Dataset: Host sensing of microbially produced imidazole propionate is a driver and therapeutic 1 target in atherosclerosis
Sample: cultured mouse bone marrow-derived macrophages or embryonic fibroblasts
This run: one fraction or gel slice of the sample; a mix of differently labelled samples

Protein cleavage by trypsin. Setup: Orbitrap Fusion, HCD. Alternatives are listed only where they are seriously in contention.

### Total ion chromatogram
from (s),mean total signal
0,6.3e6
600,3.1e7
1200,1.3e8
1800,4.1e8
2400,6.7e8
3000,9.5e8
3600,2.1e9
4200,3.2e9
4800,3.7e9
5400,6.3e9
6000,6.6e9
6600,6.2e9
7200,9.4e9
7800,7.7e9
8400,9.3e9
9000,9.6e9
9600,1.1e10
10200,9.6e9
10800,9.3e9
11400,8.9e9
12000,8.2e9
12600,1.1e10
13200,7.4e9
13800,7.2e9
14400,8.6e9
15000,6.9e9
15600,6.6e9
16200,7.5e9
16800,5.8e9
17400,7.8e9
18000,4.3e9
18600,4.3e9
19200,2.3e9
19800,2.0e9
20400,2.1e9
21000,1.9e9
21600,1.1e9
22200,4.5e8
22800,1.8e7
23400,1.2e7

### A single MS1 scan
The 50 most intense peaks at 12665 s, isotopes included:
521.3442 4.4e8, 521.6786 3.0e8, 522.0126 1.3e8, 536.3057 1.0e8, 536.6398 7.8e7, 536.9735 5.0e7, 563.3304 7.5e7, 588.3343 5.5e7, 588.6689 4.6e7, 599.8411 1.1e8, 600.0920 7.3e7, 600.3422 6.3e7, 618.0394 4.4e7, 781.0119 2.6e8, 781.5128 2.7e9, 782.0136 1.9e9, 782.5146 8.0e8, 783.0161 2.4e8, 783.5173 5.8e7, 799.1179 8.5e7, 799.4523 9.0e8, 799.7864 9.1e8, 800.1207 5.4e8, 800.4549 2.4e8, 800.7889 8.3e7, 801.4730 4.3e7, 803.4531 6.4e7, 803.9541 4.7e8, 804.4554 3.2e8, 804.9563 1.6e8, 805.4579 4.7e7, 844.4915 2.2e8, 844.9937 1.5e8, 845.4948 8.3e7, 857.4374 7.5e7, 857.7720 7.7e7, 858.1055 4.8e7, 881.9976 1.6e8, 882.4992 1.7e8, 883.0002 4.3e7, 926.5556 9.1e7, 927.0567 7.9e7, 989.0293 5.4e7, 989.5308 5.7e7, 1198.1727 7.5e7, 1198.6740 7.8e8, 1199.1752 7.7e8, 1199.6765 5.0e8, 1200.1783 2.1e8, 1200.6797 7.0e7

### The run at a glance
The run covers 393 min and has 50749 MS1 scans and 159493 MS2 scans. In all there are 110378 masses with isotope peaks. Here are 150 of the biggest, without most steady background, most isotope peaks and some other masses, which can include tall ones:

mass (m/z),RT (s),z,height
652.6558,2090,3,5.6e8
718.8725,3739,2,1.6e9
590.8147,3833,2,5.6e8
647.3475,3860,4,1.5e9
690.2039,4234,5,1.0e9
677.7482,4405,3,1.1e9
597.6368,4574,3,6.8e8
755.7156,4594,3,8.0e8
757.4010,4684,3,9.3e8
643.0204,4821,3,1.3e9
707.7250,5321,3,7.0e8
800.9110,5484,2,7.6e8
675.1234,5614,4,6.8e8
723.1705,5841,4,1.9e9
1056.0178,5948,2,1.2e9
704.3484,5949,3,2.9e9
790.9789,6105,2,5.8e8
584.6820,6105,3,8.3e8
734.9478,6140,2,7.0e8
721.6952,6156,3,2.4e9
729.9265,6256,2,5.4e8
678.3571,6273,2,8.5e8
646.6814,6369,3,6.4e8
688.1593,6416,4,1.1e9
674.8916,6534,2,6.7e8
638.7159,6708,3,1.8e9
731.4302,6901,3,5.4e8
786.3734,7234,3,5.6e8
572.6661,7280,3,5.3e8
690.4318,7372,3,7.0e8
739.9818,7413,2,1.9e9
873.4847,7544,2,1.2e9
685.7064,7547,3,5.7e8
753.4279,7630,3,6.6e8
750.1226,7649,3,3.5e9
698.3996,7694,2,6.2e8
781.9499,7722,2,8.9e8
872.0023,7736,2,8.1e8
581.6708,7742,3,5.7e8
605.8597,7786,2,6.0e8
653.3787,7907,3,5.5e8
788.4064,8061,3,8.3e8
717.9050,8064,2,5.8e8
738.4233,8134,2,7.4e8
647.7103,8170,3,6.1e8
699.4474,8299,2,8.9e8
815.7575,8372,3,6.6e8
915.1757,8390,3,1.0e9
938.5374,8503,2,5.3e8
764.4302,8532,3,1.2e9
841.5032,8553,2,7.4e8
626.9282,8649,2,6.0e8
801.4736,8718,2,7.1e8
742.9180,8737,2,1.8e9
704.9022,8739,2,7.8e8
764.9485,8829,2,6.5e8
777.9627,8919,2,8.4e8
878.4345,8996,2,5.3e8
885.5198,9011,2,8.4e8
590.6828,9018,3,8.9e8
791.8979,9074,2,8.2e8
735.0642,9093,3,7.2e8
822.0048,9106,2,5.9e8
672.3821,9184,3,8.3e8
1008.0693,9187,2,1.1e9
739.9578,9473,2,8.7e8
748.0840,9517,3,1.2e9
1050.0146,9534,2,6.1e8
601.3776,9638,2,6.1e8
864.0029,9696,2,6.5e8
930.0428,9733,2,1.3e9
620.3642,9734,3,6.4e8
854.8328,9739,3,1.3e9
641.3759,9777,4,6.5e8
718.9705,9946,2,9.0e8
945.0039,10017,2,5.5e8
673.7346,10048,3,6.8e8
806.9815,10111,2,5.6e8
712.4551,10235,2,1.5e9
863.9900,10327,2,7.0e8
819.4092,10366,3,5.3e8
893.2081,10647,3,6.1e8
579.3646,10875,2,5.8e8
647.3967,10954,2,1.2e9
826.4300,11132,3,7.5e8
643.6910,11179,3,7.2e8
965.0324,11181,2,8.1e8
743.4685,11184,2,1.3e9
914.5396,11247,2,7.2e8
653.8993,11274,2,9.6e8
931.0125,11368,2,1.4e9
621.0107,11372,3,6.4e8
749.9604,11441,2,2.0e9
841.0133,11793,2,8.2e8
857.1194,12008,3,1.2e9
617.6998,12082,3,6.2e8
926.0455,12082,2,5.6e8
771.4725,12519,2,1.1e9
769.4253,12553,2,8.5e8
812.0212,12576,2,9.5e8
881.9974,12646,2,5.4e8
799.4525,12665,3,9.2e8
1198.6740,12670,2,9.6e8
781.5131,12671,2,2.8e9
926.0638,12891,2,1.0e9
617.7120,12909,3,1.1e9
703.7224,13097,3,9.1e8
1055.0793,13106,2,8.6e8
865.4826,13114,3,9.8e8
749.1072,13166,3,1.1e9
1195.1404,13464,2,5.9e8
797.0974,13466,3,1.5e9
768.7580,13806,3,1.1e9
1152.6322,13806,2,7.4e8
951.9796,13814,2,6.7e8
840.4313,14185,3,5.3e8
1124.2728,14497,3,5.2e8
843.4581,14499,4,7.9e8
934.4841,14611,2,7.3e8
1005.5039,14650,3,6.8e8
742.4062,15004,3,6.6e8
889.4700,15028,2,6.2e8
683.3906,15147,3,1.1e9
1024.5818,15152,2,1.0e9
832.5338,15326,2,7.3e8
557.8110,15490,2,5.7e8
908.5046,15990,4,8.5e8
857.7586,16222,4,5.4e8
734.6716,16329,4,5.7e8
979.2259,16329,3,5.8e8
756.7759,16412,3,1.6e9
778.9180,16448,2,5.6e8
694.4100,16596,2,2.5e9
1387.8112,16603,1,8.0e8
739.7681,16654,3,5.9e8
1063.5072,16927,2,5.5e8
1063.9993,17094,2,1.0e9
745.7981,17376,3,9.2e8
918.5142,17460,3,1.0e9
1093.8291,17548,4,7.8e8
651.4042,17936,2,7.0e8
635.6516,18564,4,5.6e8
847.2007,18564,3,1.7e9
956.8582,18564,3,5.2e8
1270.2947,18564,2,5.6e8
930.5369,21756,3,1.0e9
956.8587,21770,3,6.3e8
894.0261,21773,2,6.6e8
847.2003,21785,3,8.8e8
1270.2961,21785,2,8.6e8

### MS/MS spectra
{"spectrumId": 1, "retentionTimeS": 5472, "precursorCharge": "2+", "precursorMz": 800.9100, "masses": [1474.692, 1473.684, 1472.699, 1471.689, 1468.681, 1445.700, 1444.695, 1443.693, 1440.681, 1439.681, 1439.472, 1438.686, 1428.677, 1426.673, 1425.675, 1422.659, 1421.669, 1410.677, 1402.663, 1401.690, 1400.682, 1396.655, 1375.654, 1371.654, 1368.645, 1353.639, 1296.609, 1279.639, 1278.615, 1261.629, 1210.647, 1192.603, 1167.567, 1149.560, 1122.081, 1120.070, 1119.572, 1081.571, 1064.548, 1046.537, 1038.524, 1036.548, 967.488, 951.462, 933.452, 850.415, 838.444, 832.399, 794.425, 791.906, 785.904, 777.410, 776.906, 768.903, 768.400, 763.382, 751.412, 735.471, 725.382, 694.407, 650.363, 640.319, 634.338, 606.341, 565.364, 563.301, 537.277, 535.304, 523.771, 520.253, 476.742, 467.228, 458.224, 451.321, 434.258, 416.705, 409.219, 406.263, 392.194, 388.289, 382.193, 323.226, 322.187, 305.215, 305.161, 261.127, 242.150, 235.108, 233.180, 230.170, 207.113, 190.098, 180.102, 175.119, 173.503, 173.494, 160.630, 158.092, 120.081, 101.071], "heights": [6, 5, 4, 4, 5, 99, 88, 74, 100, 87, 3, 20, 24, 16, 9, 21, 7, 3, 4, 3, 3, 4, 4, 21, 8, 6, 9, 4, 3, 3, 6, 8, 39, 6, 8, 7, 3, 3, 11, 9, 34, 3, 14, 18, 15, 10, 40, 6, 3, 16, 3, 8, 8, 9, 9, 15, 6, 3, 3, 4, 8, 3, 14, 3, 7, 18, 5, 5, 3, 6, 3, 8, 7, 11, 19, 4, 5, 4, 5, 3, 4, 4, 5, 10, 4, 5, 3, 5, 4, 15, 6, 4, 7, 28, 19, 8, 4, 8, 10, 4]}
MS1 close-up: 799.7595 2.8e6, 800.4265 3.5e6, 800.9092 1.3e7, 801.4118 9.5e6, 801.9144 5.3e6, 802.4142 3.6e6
Matches: {"[TMTpro]-EEAESTLQSFR": 0.99}
Interpreted peaks: immonium Q (101.071) | immonium F (120.081) | y1-NH3 (158.092) | y1 (175.119) | y2-NH3 (305.161) | intact tag (305.215) | y2 (322.187) | y3-NH3 (392.194) | a1 (406.263) | y3 (409.219) | b1 (434.258) | y4-NH3 (520.253) | a2 (535.304) | y4 (537.277) | b2 (563.301) | a3 (606.341) | b3 (634.338) | y5 (650.363) | y6 (751.412) | b4 (763.382) | prec-H2O^2 (791.906) | b5-H2O (832.399) | y7 (838.444) | b5 (850.415) | b6-H2O (933.452) | b6 (951.462) | y8 (967.488) | a7 (1036.548) | y9 (1038.524) | b7-H2O (1046.537) | b7 (1064.548) | y10-H2O (1149.560) | y10 (1167.567) | b8 (1192.603) | b9-H2O (1261.629) | b9 (1279.639)

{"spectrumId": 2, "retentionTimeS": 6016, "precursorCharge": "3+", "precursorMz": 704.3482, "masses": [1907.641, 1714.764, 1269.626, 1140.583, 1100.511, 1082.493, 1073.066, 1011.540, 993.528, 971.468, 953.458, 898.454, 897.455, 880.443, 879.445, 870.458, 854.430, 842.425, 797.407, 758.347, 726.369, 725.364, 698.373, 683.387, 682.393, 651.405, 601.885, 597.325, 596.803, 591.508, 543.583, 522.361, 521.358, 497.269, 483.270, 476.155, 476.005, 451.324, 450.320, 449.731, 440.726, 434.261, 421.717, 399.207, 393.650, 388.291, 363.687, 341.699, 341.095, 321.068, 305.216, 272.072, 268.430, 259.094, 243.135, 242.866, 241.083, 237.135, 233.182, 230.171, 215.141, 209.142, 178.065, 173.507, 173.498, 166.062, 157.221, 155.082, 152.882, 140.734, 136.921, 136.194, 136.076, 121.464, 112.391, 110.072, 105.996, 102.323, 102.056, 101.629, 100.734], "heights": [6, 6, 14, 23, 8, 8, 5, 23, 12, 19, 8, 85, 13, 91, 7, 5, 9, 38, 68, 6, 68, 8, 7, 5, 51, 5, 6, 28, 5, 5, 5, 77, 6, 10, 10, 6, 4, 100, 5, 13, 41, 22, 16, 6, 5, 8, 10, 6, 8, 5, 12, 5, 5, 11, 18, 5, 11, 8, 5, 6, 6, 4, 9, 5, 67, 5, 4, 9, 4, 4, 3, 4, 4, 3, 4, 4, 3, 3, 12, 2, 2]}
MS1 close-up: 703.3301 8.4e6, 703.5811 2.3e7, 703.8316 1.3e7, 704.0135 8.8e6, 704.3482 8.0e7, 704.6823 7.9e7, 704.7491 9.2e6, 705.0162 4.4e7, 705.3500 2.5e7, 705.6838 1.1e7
Matches: {"[TMTpro]-EYEATLEEC[Carbamidomethyl]C[Carbamidomethyl]AK[TMTpro]": 0.99}
Interpreted peaks: immonium E (102.056) | immonium Y (136.076) | internal TL (215.141) | internal EE-H2O (241.083) | internal LE (243.135) | internal EE (259.094) | intact tag (305.216) | y3^2 (341.699) | y4^2 (421.717) | b1 (434.261) | y1 (451.324) | y2 (522.361) | b2 (597.325) | y3 (682.393) | a3 (698.373) | b3 (726.369) | b4 (797.407) | y4 (842.425) | a5 (870.458) | b5-H2O (880.443) | b5 (898.454) | y5-H2O (953.458) | y5 (971.468) | b6-H2O (993.528) | b6 (1011.540) | y6-H2O (1082.493) | y6 (1100.511) | b7 (1140.583) | b8 (1269.626)

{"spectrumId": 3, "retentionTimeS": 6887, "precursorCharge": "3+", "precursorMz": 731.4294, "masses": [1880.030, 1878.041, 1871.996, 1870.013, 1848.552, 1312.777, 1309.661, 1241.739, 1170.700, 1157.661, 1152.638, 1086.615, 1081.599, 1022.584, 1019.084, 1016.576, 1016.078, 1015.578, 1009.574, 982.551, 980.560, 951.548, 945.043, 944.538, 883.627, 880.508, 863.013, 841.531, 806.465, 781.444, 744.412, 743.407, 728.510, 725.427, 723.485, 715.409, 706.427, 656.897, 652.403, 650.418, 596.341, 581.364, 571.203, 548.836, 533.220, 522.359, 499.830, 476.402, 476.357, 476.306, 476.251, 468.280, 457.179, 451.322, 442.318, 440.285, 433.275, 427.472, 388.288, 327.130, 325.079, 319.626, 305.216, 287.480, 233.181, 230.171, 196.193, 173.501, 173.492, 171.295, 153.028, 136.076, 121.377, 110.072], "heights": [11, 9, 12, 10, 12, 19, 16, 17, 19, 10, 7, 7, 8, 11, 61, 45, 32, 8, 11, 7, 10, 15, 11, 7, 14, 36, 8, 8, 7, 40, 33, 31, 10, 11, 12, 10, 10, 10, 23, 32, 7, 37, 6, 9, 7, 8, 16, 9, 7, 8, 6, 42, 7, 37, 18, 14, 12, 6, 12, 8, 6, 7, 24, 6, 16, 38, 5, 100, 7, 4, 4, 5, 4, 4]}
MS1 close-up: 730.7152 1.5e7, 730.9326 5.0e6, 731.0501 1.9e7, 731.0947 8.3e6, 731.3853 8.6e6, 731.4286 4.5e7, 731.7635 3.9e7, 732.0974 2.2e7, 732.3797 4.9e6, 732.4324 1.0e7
Matches: {"[TMTpro]-YLAEVAAGDDK[TMTpro]K[TMTpro]": 0.99}
Interpreted peaks: immonium Y (136.076) | intact tag (305.216) | a1 (440.285) | y2^2 (442.318) | y1 (451.322) | b1 (468.280) | y3^2 (499.830) | y4-NH3^2 (548.836) | b2 (581.364) | b3 (652.403) | y7^2 (656.897) | y8^2 (706.427) | prec-H2O^3 (725.427) | b4 (781.444) | y10^2 (806.465) | y11^2 (863.013) | b5 (880.508) | y2 (883.627) | b6 (951.548) | b7 (1022.584) | y5 (1170.700) | y6 (1241.739) | b10 (1309.661) | y7 (1312.777)

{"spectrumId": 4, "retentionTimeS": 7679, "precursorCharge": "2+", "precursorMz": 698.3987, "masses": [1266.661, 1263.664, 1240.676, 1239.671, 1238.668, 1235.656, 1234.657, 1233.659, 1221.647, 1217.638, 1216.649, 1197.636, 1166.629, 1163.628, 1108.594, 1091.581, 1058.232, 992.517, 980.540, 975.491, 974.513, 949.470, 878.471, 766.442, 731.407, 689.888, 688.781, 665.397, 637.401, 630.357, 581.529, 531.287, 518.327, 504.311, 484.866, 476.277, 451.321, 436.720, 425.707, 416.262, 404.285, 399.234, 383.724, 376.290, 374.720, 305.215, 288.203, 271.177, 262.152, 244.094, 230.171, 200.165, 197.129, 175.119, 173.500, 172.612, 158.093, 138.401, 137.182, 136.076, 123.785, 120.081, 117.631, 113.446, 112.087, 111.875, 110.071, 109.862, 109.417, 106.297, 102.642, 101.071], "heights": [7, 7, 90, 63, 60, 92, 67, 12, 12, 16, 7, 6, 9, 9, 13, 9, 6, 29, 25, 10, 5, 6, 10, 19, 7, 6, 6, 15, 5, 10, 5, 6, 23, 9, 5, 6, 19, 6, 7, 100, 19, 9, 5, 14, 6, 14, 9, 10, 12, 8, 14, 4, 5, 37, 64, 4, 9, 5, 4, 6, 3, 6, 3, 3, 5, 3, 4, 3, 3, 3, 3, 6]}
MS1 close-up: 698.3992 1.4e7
Matches: {"[TMTpro]-VNFTVDQIR": 0.99}
Interpreted peaks: immonium Q (101.071) | immonium R-NH3 (112.087) | immonium F (120.081) | y1-NH3 (158.093) | y1 (175.119) | y2-NH3 (271.177) | y2 (288.203) | intact tag (305.215) | a1 (376.290) | y3-NH3 (399.234) | b1 (404.285) | y3 (416.262) | b2 (518.327) | y4 (531.287) | y5 (630.357) | a3 (637.401) | b3 (665.397) | prec-NH3^2 (689.888) | y6 (731.407) | b4 (766.442) | y7 (878.471) | y8-H2O (974.513) | y8-NH3 (975.491) | b6 (980.540) | y8 (992.517) | b7-NH3 (1091.581) | b7 (1108.594)

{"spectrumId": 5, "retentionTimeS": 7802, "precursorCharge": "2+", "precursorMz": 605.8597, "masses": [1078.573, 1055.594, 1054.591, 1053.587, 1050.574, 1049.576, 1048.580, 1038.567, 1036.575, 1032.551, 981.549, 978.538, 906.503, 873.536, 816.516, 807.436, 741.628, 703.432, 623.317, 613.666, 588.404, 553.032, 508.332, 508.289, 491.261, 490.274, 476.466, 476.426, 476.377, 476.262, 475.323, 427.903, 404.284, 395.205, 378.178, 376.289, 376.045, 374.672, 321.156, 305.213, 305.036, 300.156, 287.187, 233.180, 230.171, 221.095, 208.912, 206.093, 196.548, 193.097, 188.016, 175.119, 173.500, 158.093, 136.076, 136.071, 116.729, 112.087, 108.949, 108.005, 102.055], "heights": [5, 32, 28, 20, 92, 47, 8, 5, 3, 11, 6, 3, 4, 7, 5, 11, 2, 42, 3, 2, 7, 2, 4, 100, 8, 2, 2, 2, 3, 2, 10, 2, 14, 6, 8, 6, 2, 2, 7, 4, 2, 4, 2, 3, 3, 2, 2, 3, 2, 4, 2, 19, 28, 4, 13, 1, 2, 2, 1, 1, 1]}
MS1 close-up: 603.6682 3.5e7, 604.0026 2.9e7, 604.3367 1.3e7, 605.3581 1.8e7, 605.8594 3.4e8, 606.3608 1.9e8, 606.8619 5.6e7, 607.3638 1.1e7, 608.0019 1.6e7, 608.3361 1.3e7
Matches: {"[TMTpro]-VAIDLGYR": 0.99}
Interpreted peaks: immonium R-NH3 (112.087) | immonium Y (136.076) | y1-NH3 (158.093) | y1 (175.119) | internal GY-CO (193.097) | internal GY (221.095) | internal AID (300.156) | intact tag (305.213) | y2-NH3 (321.156) | a1 (376.289) | y3-NH3 (378.178) | y3 (395.205) | b1 (404.284) | b2 (475.323) | y4-H2O (490.274) | y4-NH3 (491.261) | y4 (508.289) | b3 (588.404) | y5 (623.317) | b4 (703.432) | y7 (807.436) | b5 (816.516) | b6 (873.536)

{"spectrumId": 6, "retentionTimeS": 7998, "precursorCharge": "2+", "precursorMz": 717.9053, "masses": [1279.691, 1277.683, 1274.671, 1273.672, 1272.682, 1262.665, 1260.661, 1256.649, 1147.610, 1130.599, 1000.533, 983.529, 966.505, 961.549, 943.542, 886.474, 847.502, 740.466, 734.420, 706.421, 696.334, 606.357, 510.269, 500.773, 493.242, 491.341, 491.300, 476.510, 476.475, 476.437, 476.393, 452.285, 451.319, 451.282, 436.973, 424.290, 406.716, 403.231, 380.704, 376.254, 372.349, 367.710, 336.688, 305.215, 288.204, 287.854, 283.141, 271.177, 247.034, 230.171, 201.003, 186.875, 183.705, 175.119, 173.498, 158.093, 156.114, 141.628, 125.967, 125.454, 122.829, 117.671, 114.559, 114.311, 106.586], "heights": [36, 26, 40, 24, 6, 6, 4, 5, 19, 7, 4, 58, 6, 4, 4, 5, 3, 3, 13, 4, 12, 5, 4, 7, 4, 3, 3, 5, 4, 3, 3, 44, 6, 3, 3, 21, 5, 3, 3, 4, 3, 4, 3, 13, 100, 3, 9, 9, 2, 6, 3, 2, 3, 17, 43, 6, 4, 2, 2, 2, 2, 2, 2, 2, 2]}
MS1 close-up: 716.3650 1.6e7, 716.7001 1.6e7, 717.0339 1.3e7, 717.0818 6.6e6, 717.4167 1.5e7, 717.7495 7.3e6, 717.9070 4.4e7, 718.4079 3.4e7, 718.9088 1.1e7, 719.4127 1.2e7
Matches: {"[TMTpro]-FPGQLNADLR": 0.99}
Interpreted peaks: y1-NH3 (158.093) | y1 (175.119) | y2-NH3 (271.177) | internal PGQ (283.141) | y2 (288.204) | intact tag (305.215) | y3 (403.231) | y7-NH3^2 (406.716) | a1 (424.290) | b1 (452.285) | internal PGQLN (510.269) | b3 (606.357) | a4 (706.421) | b4 (734.420) | b5 (847.502) | y8 (886.474) | b6-H2O (943.542) | b6 (961.549) | y9-NH3 (966.505) | y9 (983.529) | b8 (1147.610)

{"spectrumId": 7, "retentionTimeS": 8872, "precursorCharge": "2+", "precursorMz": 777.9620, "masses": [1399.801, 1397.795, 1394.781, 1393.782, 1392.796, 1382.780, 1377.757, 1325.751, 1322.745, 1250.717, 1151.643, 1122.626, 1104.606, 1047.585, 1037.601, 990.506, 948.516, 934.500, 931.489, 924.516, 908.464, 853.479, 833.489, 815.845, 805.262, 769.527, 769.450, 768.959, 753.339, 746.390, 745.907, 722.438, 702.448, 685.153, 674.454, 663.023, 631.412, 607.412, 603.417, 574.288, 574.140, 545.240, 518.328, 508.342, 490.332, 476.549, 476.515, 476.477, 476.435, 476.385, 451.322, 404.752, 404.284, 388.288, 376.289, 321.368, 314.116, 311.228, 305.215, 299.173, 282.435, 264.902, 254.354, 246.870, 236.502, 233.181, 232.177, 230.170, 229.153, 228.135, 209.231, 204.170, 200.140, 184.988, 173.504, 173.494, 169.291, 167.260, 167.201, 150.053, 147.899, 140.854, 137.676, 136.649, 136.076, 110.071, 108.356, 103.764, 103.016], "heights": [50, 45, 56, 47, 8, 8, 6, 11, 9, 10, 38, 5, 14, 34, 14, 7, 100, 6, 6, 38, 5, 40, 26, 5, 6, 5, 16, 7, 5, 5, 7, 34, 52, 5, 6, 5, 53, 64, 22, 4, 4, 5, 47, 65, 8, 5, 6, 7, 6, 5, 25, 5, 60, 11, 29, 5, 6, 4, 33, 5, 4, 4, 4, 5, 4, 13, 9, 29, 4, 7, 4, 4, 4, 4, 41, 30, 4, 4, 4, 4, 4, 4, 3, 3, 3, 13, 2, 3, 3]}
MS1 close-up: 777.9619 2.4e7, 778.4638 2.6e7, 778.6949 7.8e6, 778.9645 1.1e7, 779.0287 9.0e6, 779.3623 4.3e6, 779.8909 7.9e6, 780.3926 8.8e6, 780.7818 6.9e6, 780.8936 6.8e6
Matches: {"[TMTpro]-VNLAMDVGK[TMTpro]": 0.99}
Interpreted peaks: internal NL-CO (200.140) | internal NL (228.135) | internal NLA (299.173) | intact tag (305.215) | a1 (376.289) | b1 (404.284) | y1 (451.322) | a2 (490.332) | y2 (508.342) | b2 (518.328) | a3 (603.417) | y3 (607.412) | b3 (631.412) | a4 (674.454) | b4 (702.448) | y4 (722.438) | prec-H2O^2 (768.959) | prec-NH3^2 (769.450) | b5 (833.489) | y5 (853.479) | y6 (924.516) | b6-NH3 (931.489) | b6 (948.516) | y7 (1037.601) | b7 (1047.585) | b8 (1104.606) | y8 (1151.643)

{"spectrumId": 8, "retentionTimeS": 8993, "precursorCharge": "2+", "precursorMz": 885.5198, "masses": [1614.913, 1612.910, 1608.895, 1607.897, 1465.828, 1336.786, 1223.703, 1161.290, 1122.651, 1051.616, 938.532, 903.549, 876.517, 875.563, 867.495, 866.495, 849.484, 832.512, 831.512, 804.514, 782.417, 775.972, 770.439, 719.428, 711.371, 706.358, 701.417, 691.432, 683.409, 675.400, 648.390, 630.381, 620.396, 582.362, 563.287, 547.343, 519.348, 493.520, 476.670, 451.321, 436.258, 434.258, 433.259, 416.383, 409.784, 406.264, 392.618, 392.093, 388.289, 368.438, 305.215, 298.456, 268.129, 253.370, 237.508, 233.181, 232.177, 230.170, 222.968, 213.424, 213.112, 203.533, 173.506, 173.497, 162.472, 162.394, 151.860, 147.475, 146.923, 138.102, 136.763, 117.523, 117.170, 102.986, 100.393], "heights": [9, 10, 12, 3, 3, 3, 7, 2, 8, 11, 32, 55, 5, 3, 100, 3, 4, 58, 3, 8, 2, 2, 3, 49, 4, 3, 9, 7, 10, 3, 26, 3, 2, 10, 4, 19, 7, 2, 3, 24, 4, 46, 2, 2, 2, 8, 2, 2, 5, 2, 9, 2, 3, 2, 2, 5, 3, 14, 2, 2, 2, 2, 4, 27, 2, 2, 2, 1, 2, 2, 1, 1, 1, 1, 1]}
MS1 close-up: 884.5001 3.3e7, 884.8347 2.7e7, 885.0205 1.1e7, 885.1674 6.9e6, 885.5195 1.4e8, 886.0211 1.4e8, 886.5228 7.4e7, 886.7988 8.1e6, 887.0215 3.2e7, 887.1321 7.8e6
Matches: {"[TMTpro]-EITALAPSTMK[TMTpro]": 0.99}
Interpreted peaks: intact tag (305.215) | a1 (406.264) | b1 (434.258) | y1 (451.321) | a2 (519.348) | b2 (547.343) | y2 (582.362) | a3 (620.396) | b3-H2O (630.381) | b3 (648.390) | y3 (683.409) | a4 (691.432) | b4-H2O (701.417) | b4 (719.428) | y4 (770.439) | a5 (804.514) | b5 (832.512) | y5-H2O (849.484) | y5 (867.495) | prec-H2O^2 (876.517) | b6 (903.549) | y6 (938.532) | y7 (1051.616) | y8 (1122.651) | y9 (1223.703) | y10 (1336.786)

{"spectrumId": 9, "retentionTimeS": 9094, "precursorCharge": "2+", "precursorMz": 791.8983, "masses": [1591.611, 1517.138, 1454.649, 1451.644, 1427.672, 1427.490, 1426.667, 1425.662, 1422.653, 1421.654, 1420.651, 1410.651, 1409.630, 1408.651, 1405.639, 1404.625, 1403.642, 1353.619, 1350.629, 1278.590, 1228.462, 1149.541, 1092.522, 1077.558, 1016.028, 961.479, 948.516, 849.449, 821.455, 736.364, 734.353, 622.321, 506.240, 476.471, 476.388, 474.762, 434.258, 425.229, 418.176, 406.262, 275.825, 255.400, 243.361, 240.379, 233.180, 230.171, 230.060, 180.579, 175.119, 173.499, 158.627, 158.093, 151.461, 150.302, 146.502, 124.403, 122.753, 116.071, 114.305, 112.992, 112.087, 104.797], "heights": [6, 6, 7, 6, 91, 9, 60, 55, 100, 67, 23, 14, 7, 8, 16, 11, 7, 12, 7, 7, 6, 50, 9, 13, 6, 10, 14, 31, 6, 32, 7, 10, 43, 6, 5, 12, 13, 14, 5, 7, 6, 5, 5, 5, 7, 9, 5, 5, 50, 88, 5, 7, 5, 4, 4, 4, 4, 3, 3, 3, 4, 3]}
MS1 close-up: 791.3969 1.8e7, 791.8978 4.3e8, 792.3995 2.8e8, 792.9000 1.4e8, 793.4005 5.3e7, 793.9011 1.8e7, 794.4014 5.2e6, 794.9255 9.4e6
Matches: {"[TMTpro]-EGMNIVEAMER": 0.99}
Interpreted peaks: immonium R-NH3 (112.087) | y1-NH3 (158.093) | y1 (175.119) | a1 (406.262) | y3-NH3 (418.176) | b1 (434.258) | y4 (506.240) | b3 (622.321) | y6 (734.353) | b4 (736.364) | a5 (821.455) | b5 (849.449) | b6 (948.516) | y8 (961.479) | b7 (1077.558) | y9 (1092.522) | y10 (1149.541)

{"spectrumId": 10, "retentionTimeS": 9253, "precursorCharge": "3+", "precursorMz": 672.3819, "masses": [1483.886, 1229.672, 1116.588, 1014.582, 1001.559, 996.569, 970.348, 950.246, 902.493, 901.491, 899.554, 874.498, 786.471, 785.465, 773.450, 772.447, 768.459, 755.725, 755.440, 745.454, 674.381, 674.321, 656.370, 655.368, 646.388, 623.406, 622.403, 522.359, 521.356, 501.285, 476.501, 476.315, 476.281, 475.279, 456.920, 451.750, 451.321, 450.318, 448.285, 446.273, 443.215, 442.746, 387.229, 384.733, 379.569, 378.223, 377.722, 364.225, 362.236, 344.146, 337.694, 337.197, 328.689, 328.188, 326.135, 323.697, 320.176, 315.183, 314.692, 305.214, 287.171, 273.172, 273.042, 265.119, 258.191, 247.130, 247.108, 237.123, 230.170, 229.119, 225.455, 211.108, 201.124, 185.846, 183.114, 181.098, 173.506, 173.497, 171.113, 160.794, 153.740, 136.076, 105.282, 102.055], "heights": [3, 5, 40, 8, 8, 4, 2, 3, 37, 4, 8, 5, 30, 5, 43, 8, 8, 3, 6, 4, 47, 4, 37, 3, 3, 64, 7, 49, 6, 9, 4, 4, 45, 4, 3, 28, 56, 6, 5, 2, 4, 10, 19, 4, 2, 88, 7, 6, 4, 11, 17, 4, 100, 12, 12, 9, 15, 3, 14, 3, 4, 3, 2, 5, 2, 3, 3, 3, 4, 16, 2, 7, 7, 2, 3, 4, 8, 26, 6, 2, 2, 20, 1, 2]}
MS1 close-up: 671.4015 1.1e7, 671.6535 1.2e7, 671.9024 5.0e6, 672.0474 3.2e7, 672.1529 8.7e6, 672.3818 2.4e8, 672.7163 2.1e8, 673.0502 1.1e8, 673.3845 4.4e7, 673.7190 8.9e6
Matches: {"[TMTpro]-GNPTVEVDLYTAK[TMTpro]": 0.99}
Interpreted peaks: immonium E (102.055) | immonium Y (136.076) | internal TV-H2O (183.114) | internal TV (201.124) | internal VE-H2O (211.108) | internal VE (229.119) | internal YT-CO (237.123) | internal YT-H2O (247.108) | internal YT (265.119) | intact tag (305.214) | internal EVD-H2O (326.135) | internal VEV (328.188) | internal EVD (344.146) | b1 (362.236) | y4-H2O^2 (384.733) | internal VEVD (443.215) | a2 (448.285) | y1 (451.321) | b2 (476.281) | y2 (522.359) | y3 (623.406) | a4 (646.388) | b4-H2O (656.370) | b4 (674.381) | a5 (745.454) | b5-H2O (755.440) | y4-H2O (768.459) | b5 (773.450) | y4 (786.471) | a6 (874.498) | y5 (899.554) | b6 (902.493) | y6-H2O (996.569) | b7 (1001.559) | y6 (1014.582) | b8 (1116.588) | b9 (1229.672)

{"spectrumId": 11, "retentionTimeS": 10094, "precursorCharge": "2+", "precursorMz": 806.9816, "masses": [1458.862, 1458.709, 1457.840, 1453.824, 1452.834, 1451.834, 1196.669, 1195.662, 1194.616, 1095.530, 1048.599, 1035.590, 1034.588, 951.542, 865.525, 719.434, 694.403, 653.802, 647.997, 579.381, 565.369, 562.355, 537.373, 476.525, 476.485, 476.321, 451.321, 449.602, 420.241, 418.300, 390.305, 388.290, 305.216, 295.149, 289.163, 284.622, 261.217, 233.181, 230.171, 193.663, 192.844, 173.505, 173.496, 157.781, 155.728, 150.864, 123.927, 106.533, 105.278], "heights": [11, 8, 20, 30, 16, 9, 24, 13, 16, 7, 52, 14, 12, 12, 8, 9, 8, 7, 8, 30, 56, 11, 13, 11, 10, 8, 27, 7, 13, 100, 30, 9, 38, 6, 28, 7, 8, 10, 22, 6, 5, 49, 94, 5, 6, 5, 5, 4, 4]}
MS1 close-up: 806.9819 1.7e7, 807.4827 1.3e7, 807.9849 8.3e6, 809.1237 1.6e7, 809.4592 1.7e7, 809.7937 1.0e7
Matches: {"[TMTpro]-LFPSGLDQK[TMTpro]": 0.99}
Interpreted peaks: intact tag (305.216) | a1 (390.305) | b1 (418.300) | y1 (451.321) | a2 (537.373) | y2-NH3 (562.355) | b2 (565.369) | y2 (579.381) | y3 (694.403) | y6 (951.542) | b7 (1034.588) | b7 iso1 (1035.590) | y7 (1048.599) | y8 (1195.662)

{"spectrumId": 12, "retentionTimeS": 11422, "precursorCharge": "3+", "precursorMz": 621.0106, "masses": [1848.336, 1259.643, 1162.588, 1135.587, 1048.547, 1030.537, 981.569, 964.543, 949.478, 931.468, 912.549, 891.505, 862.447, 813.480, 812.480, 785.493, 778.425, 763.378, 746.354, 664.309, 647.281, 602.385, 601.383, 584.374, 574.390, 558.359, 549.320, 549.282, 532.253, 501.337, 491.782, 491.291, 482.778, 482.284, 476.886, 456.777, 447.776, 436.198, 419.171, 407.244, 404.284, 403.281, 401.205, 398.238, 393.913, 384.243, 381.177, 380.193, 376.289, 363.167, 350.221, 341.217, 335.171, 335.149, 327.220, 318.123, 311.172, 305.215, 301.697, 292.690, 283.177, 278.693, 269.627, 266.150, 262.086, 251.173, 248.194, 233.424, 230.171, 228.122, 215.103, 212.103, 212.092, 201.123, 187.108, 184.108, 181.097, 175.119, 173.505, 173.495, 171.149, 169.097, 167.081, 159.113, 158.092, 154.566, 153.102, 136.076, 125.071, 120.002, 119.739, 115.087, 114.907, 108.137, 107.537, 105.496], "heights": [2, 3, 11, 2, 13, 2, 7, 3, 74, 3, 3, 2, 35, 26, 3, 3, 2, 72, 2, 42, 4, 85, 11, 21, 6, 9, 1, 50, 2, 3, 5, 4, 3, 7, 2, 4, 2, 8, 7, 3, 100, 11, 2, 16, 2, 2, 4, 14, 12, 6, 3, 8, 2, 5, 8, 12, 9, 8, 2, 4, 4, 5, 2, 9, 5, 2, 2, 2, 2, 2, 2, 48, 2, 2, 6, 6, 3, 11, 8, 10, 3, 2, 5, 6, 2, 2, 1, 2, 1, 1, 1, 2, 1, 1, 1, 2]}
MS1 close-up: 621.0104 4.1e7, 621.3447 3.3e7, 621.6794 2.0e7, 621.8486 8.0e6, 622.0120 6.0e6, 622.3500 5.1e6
Matches: {"[TMTpro]-VPTPNVSVVDLTC[Carbamidomethyl]R": 0.99}
Interpreted peaks: y1-NH3 (158.092) | internal VS-CO (159.113) | internal VS-H2O (169.097) | y1 (175.119) | internal PN-CO (184.108) | internal VS (187.108) | internal PN (212.103) | internal VD (215.103) | internal TC[Carbamidomethyl] (262.086) | intact tag (305.215) | internal PNV (311.172) | y2-NH3 (318.123) | y2 (335.149) | a1 (376.289) | internal SVVD (401.205) | b1 (404.284) | y3-NH3 (419.171) | y3 (436.198) | b2 (501.337) | y4-NH3 (532.253) | y4 (549.282) | a3 (574.390) | b3-H2O (584.374) | b3 (602.385) | y5-NH3 (647.281) | y5 (664.309) | y6-NH3 (746.354) | y6 (763.378) | b5 (813.480) | y7 (862.447) | b6 (912.549) | y8-H2O (931.468) | y8 (949.478) | b7-H2O (981.569) | y9-H2O (1030.537) | y9 (1048.547) | y10 (1162.588) | y11 (1259.643)

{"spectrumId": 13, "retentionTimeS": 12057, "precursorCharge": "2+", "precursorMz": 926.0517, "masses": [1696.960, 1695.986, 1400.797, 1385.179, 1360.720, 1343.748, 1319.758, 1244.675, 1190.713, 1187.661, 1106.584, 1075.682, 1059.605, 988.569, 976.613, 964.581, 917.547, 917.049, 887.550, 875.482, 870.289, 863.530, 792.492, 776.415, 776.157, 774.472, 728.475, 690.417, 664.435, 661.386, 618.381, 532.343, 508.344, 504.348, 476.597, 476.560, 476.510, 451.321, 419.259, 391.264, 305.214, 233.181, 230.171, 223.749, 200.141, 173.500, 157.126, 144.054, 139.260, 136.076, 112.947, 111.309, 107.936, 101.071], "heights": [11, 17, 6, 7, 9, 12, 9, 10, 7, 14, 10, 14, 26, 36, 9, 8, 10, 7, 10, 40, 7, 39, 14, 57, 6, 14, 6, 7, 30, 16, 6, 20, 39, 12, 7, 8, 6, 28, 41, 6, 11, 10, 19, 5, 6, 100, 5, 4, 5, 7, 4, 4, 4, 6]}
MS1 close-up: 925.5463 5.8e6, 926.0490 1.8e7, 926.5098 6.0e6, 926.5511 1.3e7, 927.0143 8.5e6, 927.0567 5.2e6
Matches: {"[TMTpro]-NIEDVIAQGVGK[TMTpro]": 0.90}
Interpreted peaks: immonium Q (101.071) | intact tag (305.214) | a1 (391.264) | b1 (419.259) | y1 (451.321) | a2 (504.348) | y2 (508.344) | b2 (532.343) | b3 (661.386) | y4 (664.435) | b4 (776.415) | y5 (792.492) | y6 (863.530) | b5 (875.482) | prec-H2O^2 (917.049) | prec-H2O^2 iso1 (917.547) | y7 (976.613) | b6 (988.569) | b7 (1059.605) | y8 (1075.682) | b8 (1187.661) | y9 (1190.713) | b9 (1244.675) | y10 (1319.758) | b10 (1343.748)

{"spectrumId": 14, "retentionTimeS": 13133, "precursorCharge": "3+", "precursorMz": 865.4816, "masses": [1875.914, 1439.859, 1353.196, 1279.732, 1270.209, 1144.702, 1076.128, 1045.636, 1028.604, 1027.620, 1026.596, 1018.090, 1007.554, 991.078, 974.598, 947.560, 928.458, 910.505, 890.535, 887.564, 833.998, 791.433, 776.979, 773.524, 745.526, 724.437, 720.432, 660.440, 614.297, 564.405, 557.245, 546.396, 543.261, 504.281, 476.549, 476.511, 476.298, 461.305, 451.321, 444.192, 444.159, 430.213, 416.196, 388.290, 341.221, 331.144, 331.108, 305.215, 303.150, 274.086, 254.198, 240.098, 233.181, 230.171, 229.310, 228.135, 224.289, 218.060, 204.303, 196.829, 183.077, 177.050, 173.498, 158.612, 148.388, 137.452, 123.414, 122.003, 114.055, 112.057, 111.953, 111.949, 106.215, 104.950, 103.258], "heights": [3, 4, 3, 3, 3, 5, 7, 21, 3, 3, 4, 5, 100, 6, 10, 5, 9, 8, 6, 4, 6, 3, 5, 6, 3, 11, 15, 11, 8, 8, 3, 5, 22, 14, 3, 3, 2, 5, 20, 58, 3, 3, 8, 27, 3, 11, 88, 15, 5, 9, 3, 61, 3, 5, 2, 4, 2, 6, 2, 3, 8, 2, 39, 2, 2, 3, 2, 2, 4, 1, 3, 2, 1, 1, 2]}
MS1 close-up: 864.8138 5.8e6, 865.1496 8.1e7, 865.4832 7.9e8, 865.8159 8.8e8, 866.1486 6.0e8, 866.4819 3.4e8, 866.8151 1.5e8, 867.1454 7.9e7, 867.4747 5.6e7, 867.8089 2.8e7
Matches: {"[Acetyl]-AC[Carbamidomethyl]GLVASNLNLK[TMTpro]PGEC[Carbamidomethyl]LK[TMTpro]": 0.99}
Interpreted peaks: b1 (114.055) | internal C[Carbamidomethyl]G (218.060) | internal NL (228.135) | b2 (274.086) | intact tag (305.215) | b3 (331.108) | internal C[Carbamidomethyl]GL (331.144) | internal LNL (341.221) | a4 (416.196) | internal C[Carbamidomethyl]GLV (430.213) | internal PGEC[Carbamidomethyl] (444.159) | b4 (444.192) | y1 (451.321) | y6^2 (504.281) | b5 (543.261) | y2-H2O (546.396) | y2 (564.405) | b6 (614.297) | internal NLK[TMTpro] (660.440) | y7^2 (720.432) | y3 (724.437) | internal LNLK[TMTpro] (773.524) | y8^2 (776.979) | y9^2 (833.998) | y10^2 (890.535) | y5 (910.505) | b9 (928.458) | y11^2 (947.560) | y12^2 (991.078) | y6 (1007.554) | y13-NH3^2 (1018.090) | y13^2 (1026.596) | y14^2 (1076.128) | y7 (1439.859)

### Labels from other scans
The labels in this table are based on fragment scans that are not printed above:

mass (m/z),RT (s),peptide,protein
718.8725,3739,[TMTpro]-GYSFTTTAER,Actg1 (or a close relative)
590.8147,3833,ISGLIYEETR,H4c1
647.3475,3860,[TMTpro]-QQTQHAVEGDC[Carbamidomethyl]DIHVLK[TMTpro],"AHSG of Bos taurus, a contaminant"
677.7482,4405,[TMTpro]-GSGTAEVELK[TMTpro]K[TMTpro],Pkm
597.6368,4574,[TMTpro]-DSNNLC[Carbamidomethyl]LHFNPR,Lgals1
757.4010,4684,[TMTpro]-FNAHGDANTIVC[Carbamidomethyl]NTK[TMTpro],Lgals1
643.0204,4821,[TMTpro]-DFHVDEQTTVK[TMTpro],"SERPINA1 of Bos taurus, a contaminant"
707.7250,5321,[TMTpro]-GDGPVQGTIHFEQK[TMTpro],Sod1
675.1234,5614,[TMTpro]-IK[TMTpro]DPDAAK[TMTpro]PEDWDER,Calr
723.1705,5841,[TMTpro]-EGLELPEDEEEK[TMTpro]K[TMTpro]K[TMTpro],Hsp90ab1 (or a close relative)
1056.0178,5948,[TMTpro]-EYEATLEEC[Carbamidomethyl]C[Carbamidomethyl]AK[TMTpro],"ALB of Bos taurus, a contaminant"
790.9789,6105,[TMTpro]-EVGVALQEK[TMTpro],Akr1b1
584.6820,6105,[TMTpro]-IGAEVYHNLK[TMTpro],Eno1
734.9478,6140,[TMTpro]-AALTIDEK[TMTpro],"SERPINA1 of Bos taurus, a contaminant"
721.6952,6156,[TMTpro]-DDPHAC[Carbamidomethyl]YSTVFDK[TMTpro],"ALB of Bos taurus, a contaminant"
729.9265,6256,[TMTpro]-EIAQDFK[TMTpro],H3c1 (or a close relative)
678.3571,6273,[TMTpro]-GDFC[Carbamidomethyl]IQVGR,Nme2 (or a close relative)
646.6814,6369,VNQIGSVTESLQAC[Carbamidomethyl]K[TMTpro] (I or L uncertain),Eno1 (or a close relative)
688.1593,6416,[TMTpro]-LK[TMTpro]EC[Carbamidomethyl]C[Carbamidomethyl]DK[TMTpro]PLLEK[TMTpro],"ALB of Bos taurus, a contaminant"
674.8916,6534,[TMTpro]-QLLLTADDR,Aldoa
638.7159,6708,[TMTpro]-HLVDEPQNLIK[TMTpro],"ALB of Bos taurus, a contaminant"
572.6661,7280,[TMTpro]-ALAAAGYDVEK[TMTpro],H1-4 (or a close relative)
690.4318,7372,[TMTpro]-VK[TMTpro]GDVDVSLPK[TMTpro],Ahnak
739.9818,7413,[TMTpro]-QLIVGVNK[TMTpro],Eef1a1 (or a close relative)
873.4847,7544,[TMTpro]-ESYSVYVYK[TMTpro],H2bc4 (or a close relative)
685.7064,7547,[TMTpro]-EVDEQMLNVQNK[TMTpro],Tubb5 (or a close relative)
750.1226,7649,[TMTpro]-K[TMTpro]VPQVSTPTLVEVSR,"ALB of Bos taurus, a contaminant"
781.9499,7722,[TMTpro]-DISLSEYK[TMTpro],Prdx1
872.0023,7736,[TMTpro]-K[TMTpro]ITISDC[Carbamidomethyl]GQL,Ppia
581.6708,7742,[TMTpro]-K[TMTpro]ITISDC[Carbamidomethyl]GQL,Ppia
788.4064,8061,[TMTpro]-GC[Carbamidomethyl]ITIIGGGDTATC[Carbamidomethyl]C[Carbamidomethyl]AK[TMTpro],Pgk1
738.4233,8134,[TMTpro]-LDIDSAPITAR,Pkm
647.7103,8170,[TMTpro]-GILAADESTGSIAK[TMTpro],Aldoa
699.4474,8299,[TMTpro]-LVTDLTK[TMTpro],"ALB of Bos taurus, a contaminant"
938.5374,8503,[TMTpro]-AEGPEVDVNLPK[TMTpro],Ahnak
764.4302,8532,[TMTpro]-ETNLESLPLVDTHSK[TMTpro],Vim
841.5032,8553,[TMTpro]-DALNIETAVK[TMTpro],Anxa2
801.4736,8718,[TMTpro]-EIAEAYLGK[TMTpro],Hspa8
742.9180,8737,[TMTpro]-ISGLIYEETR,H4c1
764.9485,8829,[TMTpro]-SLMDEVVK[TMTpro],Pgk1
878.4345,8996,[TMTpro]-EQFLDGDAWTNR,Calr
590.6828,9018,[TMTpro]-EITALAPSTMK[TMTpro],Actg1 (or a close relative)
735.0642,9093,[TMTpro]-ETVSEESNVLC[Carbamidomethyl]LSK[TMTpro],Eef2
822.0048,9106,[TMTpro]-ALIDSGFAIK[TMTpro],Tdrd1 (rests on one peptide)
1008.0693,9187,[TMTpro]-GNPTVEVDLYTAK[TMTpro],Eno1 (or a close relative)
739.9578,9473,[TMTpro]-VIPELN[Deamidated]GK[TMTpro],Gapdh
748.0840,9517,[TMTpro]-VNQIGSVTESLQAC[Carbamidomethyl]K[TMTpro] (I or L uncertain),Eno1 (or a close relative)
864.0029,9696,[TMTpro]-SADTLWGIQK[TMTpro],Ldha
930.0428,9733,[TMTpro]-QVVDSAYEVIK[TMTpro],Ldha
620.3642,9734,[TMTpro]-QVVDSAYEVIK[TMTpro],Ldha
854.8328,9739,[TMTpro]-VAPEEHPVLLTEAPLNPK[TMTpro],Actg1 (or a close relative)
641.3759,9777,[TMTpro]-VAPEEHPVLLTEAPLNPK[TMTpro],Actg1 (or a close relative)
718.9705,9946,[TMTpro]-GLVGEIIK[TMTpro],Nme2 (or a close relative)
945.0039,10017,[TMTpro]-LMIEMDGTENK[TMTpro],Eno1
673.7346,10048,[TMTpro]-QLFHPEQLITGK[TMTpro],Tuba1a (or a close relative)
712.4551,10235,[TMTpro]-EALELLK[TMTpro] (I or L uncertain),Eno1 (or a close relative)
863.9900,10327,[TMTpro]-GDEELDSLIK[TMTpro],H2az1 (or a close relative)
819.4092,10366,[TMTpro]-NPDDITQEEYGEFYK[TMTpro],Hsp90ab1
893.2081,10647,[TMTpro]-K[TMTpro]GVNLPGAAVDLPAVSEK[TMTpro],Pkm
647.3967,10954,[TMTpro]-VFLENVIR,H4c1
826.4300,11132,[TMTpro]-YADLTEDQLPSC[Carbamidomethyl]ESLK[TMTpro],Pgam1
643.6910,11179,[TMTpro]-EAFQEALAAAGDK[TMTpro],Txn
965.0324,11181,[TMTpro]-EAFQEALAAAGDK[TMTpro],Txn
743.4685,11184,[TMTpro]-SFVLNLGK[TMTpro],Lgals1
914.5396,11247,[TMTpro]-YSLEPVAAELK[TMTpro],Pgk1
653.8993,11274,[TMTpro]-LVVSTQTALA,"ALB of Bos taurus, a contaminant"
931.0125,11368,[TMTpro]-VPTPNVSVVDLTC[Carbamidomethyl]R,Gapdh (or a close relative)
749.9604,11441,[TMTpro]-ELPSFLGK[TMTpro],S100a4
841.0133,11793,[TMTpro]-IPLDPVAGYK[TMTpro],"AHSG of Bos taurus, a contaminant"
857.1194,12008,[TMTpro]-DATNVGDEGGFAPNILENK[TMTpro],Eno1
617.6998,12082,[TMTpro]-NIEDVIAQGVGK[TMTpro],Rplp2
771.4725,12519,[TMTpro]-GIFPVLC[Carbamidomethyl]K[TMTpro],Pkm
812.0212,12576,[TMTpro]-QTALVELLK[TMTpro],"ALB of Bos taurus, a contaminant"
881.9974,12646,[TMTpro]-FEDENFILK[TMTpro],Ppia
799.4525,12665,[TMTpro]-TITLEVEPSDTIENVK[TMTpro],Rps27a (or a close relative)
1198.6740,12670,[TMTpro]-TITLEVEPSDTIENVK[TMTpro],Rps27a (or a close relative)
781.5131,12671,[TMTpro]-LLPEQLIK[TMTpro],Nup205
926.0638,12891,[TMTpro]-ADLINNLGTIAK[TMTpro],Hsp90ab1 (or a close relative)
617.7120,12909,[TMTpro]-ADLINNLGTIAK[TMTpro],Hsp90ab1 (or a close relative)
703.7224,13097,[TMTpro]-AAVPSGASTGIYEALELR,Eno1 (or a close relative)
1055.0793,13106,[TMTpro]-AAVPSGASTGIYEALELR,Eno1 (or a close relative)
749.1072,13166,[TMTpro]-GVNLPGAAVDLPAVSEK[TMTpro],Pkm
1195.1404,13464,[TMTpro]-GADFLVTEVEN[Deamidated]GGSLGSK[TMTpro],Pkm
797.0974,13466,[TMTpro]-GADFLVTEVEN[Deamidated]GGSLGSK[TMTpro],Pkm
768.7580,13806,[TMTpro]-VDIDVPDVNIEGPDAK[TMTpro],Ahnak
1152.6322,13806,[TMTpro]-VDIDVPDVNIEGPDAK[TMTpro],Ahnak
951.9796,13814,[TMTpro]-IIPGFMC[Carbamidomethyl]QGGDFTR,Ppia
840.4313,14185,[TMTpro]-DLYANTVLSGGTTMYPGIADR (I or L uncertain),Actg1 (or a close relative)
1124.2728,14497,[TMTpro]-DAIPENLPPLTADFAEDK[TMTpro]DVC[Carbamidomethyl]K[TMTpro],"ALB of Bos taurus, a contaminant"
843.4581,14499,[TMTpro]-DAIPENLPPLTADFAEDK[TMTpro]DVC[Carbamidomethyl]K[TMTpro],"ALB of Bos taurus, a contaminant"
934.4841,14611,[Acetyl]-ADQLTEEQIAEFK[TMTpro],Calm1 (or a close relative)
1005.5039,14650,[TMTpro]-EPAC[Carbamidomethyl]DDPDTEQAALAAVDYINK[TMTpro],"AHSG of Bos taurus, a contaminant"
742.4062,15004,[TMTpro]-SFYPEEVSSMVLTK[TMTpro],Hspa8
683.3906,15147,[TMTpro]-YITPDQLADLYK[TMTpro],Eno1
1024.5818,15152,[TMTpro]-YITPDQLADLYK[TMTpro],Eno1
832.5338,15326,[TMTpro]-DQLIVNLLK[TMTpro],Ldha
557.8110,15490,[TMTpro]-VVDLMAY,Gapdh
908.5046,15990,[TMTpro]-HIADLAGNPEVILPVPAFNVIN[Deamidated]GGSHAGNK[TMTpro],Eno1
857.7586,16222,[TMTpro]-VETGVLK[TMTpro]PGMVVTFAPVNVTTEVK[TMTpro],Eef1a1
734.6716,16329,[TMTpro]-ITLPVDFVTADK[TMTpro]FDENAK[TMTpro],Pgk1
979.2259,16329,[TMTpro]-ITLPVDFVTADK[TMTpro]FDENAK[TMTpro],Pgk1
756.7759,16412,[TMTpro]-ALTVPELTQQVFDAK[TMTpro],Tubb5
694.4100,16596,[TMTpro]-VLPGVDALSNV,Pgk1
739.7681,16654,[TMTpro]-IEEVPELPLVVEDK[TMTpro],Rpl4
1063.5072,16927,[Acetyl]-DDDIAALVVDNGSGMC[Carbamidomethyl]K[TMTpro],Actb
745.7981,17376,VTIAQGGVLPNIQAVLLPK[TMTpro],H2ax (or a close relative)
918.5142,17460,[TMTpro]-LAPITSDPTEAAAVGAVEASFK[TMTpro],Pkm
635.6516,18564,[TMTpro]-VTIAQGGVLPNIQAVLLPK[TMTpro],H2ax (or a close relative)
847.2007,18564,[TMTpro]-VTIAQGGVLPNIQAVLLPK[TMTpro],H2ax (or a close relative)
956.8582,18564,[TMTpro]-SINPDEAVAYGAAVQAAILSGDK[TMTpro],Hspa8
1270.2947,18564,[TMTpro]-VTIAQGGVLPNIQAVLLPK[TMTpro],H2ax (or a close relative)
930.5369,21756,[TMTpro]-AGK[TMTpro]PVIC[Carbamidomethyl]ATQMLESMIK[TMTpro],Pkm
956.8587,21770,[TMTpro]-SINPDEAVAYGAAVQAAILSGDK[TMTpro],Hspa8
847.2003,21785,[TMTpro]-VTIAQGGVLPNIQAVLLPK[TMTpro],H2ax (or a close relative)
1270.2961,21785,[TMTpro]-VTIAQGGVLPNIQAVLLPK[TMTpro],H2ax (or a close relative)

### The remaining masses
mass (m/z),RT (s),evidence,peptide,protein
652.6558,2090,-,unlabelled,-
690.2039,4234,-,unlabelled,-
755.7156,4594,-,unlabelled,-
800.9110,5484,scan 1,[TMTpro]-EEAESTLQSFR,Vim
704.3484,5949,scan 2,[TMTpro]-EYEATLEEC[Carbamidomethyl]C[Carbamidomethyl]AK[TMTpro],"ALB of Bos taurus, a contaminant"
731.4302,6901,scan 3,[TMTpro]-YLAEVAAGDDK[TMTpro]K[TMTpro],Ywhaz
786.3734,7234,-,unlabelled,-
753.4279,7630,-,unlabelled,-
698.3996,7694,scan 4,[TMTpro]-VNFTVDQIR,Eef2
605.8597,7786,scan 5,[TMTpro]-VAIDLGYR,Akr1b1
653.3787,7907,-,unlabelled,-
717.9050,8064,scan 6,[TMTpro]-FPGQLNADLR,Tubb5 (or a close relative)
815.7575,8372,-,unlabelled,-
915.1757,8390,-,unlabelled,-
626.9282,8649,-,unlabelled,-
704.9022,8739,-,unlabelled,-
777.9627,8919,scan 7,[TMTpro]-VNLAMDVGK[TMTpro],Pkm
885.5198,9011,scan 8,[TMTpro]-EITALAPSTMK[TMTpro],Actg1 (or a close relative)
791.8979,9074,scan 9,[TMTpro]-EGMNIVEAMER,Ppia
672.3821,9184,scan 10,[TMTpro]-GNPTVEVDLYTAK[TMTpro],Eno1 (or a close relative)
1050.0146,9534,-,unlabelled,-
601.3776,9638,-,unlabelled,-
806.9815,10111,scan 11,[TMTpro]-LFPSGLDQK[TMTpro],Calr
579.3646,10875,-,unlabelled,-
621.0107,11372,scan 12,[TMTpro]-VPTPNVSVVDLTC[Carbamidomethyl]R,Gapdh (or a close relative)
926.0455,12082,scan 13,[TMTpro]-NIEDVIAQGVGK[TMTpro],Rplp2
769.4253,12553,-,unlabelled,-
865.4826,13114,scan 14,[Acetyl]-AC[Carbamidomethyl]GLVASNLNLK[TMTpro]PGEC[Carbamidomethyl]LK[TMTpro],Lgals1
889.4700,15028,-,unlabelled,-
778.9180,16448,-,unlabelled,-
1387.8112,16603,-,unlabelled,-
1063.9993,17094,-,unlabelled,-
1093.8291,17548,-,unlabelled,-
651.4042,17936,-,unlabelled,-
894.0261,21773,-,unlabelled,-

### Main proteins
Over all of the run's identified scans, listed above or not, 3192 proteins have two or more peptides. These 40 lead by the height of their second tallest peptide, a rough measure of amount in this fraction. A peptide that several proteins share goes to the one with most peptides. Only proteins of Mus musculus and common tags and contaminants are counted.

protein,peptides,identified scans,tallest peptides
"Albumin (ALB, P02769, Bos taurus), a common contaminant",81,548,3.5e9 2.9e9 2.4e9
"Actin, cytoplasmic 2 (Actg1, P63260)",39,926,2.2e9 1.9e9 1.6e9
"Heat shock protein HSP 90-beta (Hsp90ab1, P11499)",58,317,1.9e9 1.6e9 1.1e9
"Histone H4 (H4c1, P62806)",15,207,1.8e9 1.5e9 1.2e9
"Elongation factor 1-alpha 1 (Eef1a1, P10126)",44,295,1.9e9 1.3e9 5.8e8
"Alpha-enolase (Eno1, P17182)",47,885,1.5e9 1.2e9 1.2e9
"Pyruvate kinase PKM (Pkm, P52480)",58,703,1.2e9 1.1e9 1.1e9
"Galectin-1 (Lgals1, P16045)",20,312,1.3e9 9.8e8 9.3e8
"Glyceraldehyde-3-phosphate dehydrogenase (Gapdh, P16858)",37,250,1.4e9 8.7e8 5.7e8
"Nucleoside diphosphate kinase B (Nme2, Q01768)",15,71,9.0e8 8.5e8 2.9e8
"Phosphoglycerate kinase 1 (Pgk1, P09411)",35,392,2.5e9 8.3e8 7.2e8
"Alpha-2-HS-glycoprotein (AHSG, P12763, Bos taurus), a common contaminant",32,182,1.5e9 8.2e8 6.8e8
"Peptidyl-prolyl cis-trans isomerase A (Ppia, P17742)",18,212,8.2e8 8.1e8 6.7e8
"Heat shock cognate 71 kDa protein (Hspa8, P63017)",48,418,9.9e8 7.8e8 7.1e8
"Vimentin (Vim, P20152)",47,292,1.2e9 7.6e8 5.1e8
"Tubulin alpha-1A chain (Tuba1a, P68369) (or a close relative)",27,273,8.2e8 7.6e8 6.9e8
"L-lactate dehydrogenase A chain (Ldha, P06151)",25,155,1.3e9 7.3e8 6.5e8
"AHNAK nucleoprotein (Ahnak, E9Q616)",217,762,7.4e8 7.0e8 5.3e8
"Alpha-1-antiproteinase (SERPINA1, P34955, Bos taurus), a common contaminant",38,269,1.3e9 7.0e8 4.6e8
"Elongation factor 2 (Eef2, P58252)",53,305,7.2e8 6.2e8 5.1e8
"Fructose-bisphosphate aldolase A (Aldoa, P05064)",33,140,6.7e8 6.1e8 2.0e8
"Tubulin beta-5 chain (Tubb5, P99024)",33,272,1.6e9 5.8e8 5.7e8
"Aldo-keto reductase family 1 member B1 (Akr1b1, P45376)",22,103,6.0e8 5.8e8 4.5e8
"Calreticulin (Calr, P14211)",22,128,6.8e8 5.6e8 5.3e8
"Calmodulin-1 (Calm1, P0DP26)",13,100,7.3e8 5.1e8 1.5e8
"Histone H3.1 (H3c1, P68433) (or a close relative)",8,21,5.4e8 5.0e8 8.7e7
"Cofilin-1 (Cfl1, P18760)",20,173,5.1e8 4.8e8 3.3e8
"Annexin A2 (Anxa2, P07356)",33,189,7.4e8 4.7e8 4.2e8
"Histone H2B type 1-C/E/G (H2bc4, Q6ZWY9) (or a close relative)",13,133,1.2e9 4.7e8 3.8e8
"GTP-binding nuclear protein Ran (Ran, P62827)",13,31,4.6e8 4.6e8 2.3e8
"Phosphoglycerate mutase 1 (Pgam1, Q9DBJ1)",20,107,7.5e8 4.5e8 1.4e8
"Myosin-9 (Myh9, Q8VDD5)",112,624,4.5e8 4.4e8 3.2e8
"Peroxiredoxin-1 (Prdx1, P35700)",14,73,8.9e8 4.4e8 4.3e8
"Heterogeneous nuclear ribonucleoprotein A/B (Hnrnpab, Q99020)",9,28,4.3e8 4.1e8 5.6e7
"Profilin-1 (Pfn1, P62962)",13,162,4.7e8 4.0e8 3.9e8
"Small ribosomal subunit protein uS3 (Rps3, P62908)",19,93,4.6e8 4.0e8 2.8e8
"Histone H2AX (H2ax, P27661)",20,89,1.7e9 4.0e8 3.0e8
"Heat shock protein HSP 90-alpha (Hsp90aa1, P07901)",25,135,4.3e8 3.9e8 3.1e8
"Ubiquitin-ribosomal protein eS31 fusion protein (Rps27a, P62983)",7,100,9.6e8 3.9e8 3.6e8
"Nucleolin (Ncl, P09405)",32,119,5.1e8 3.7e8 1.5e8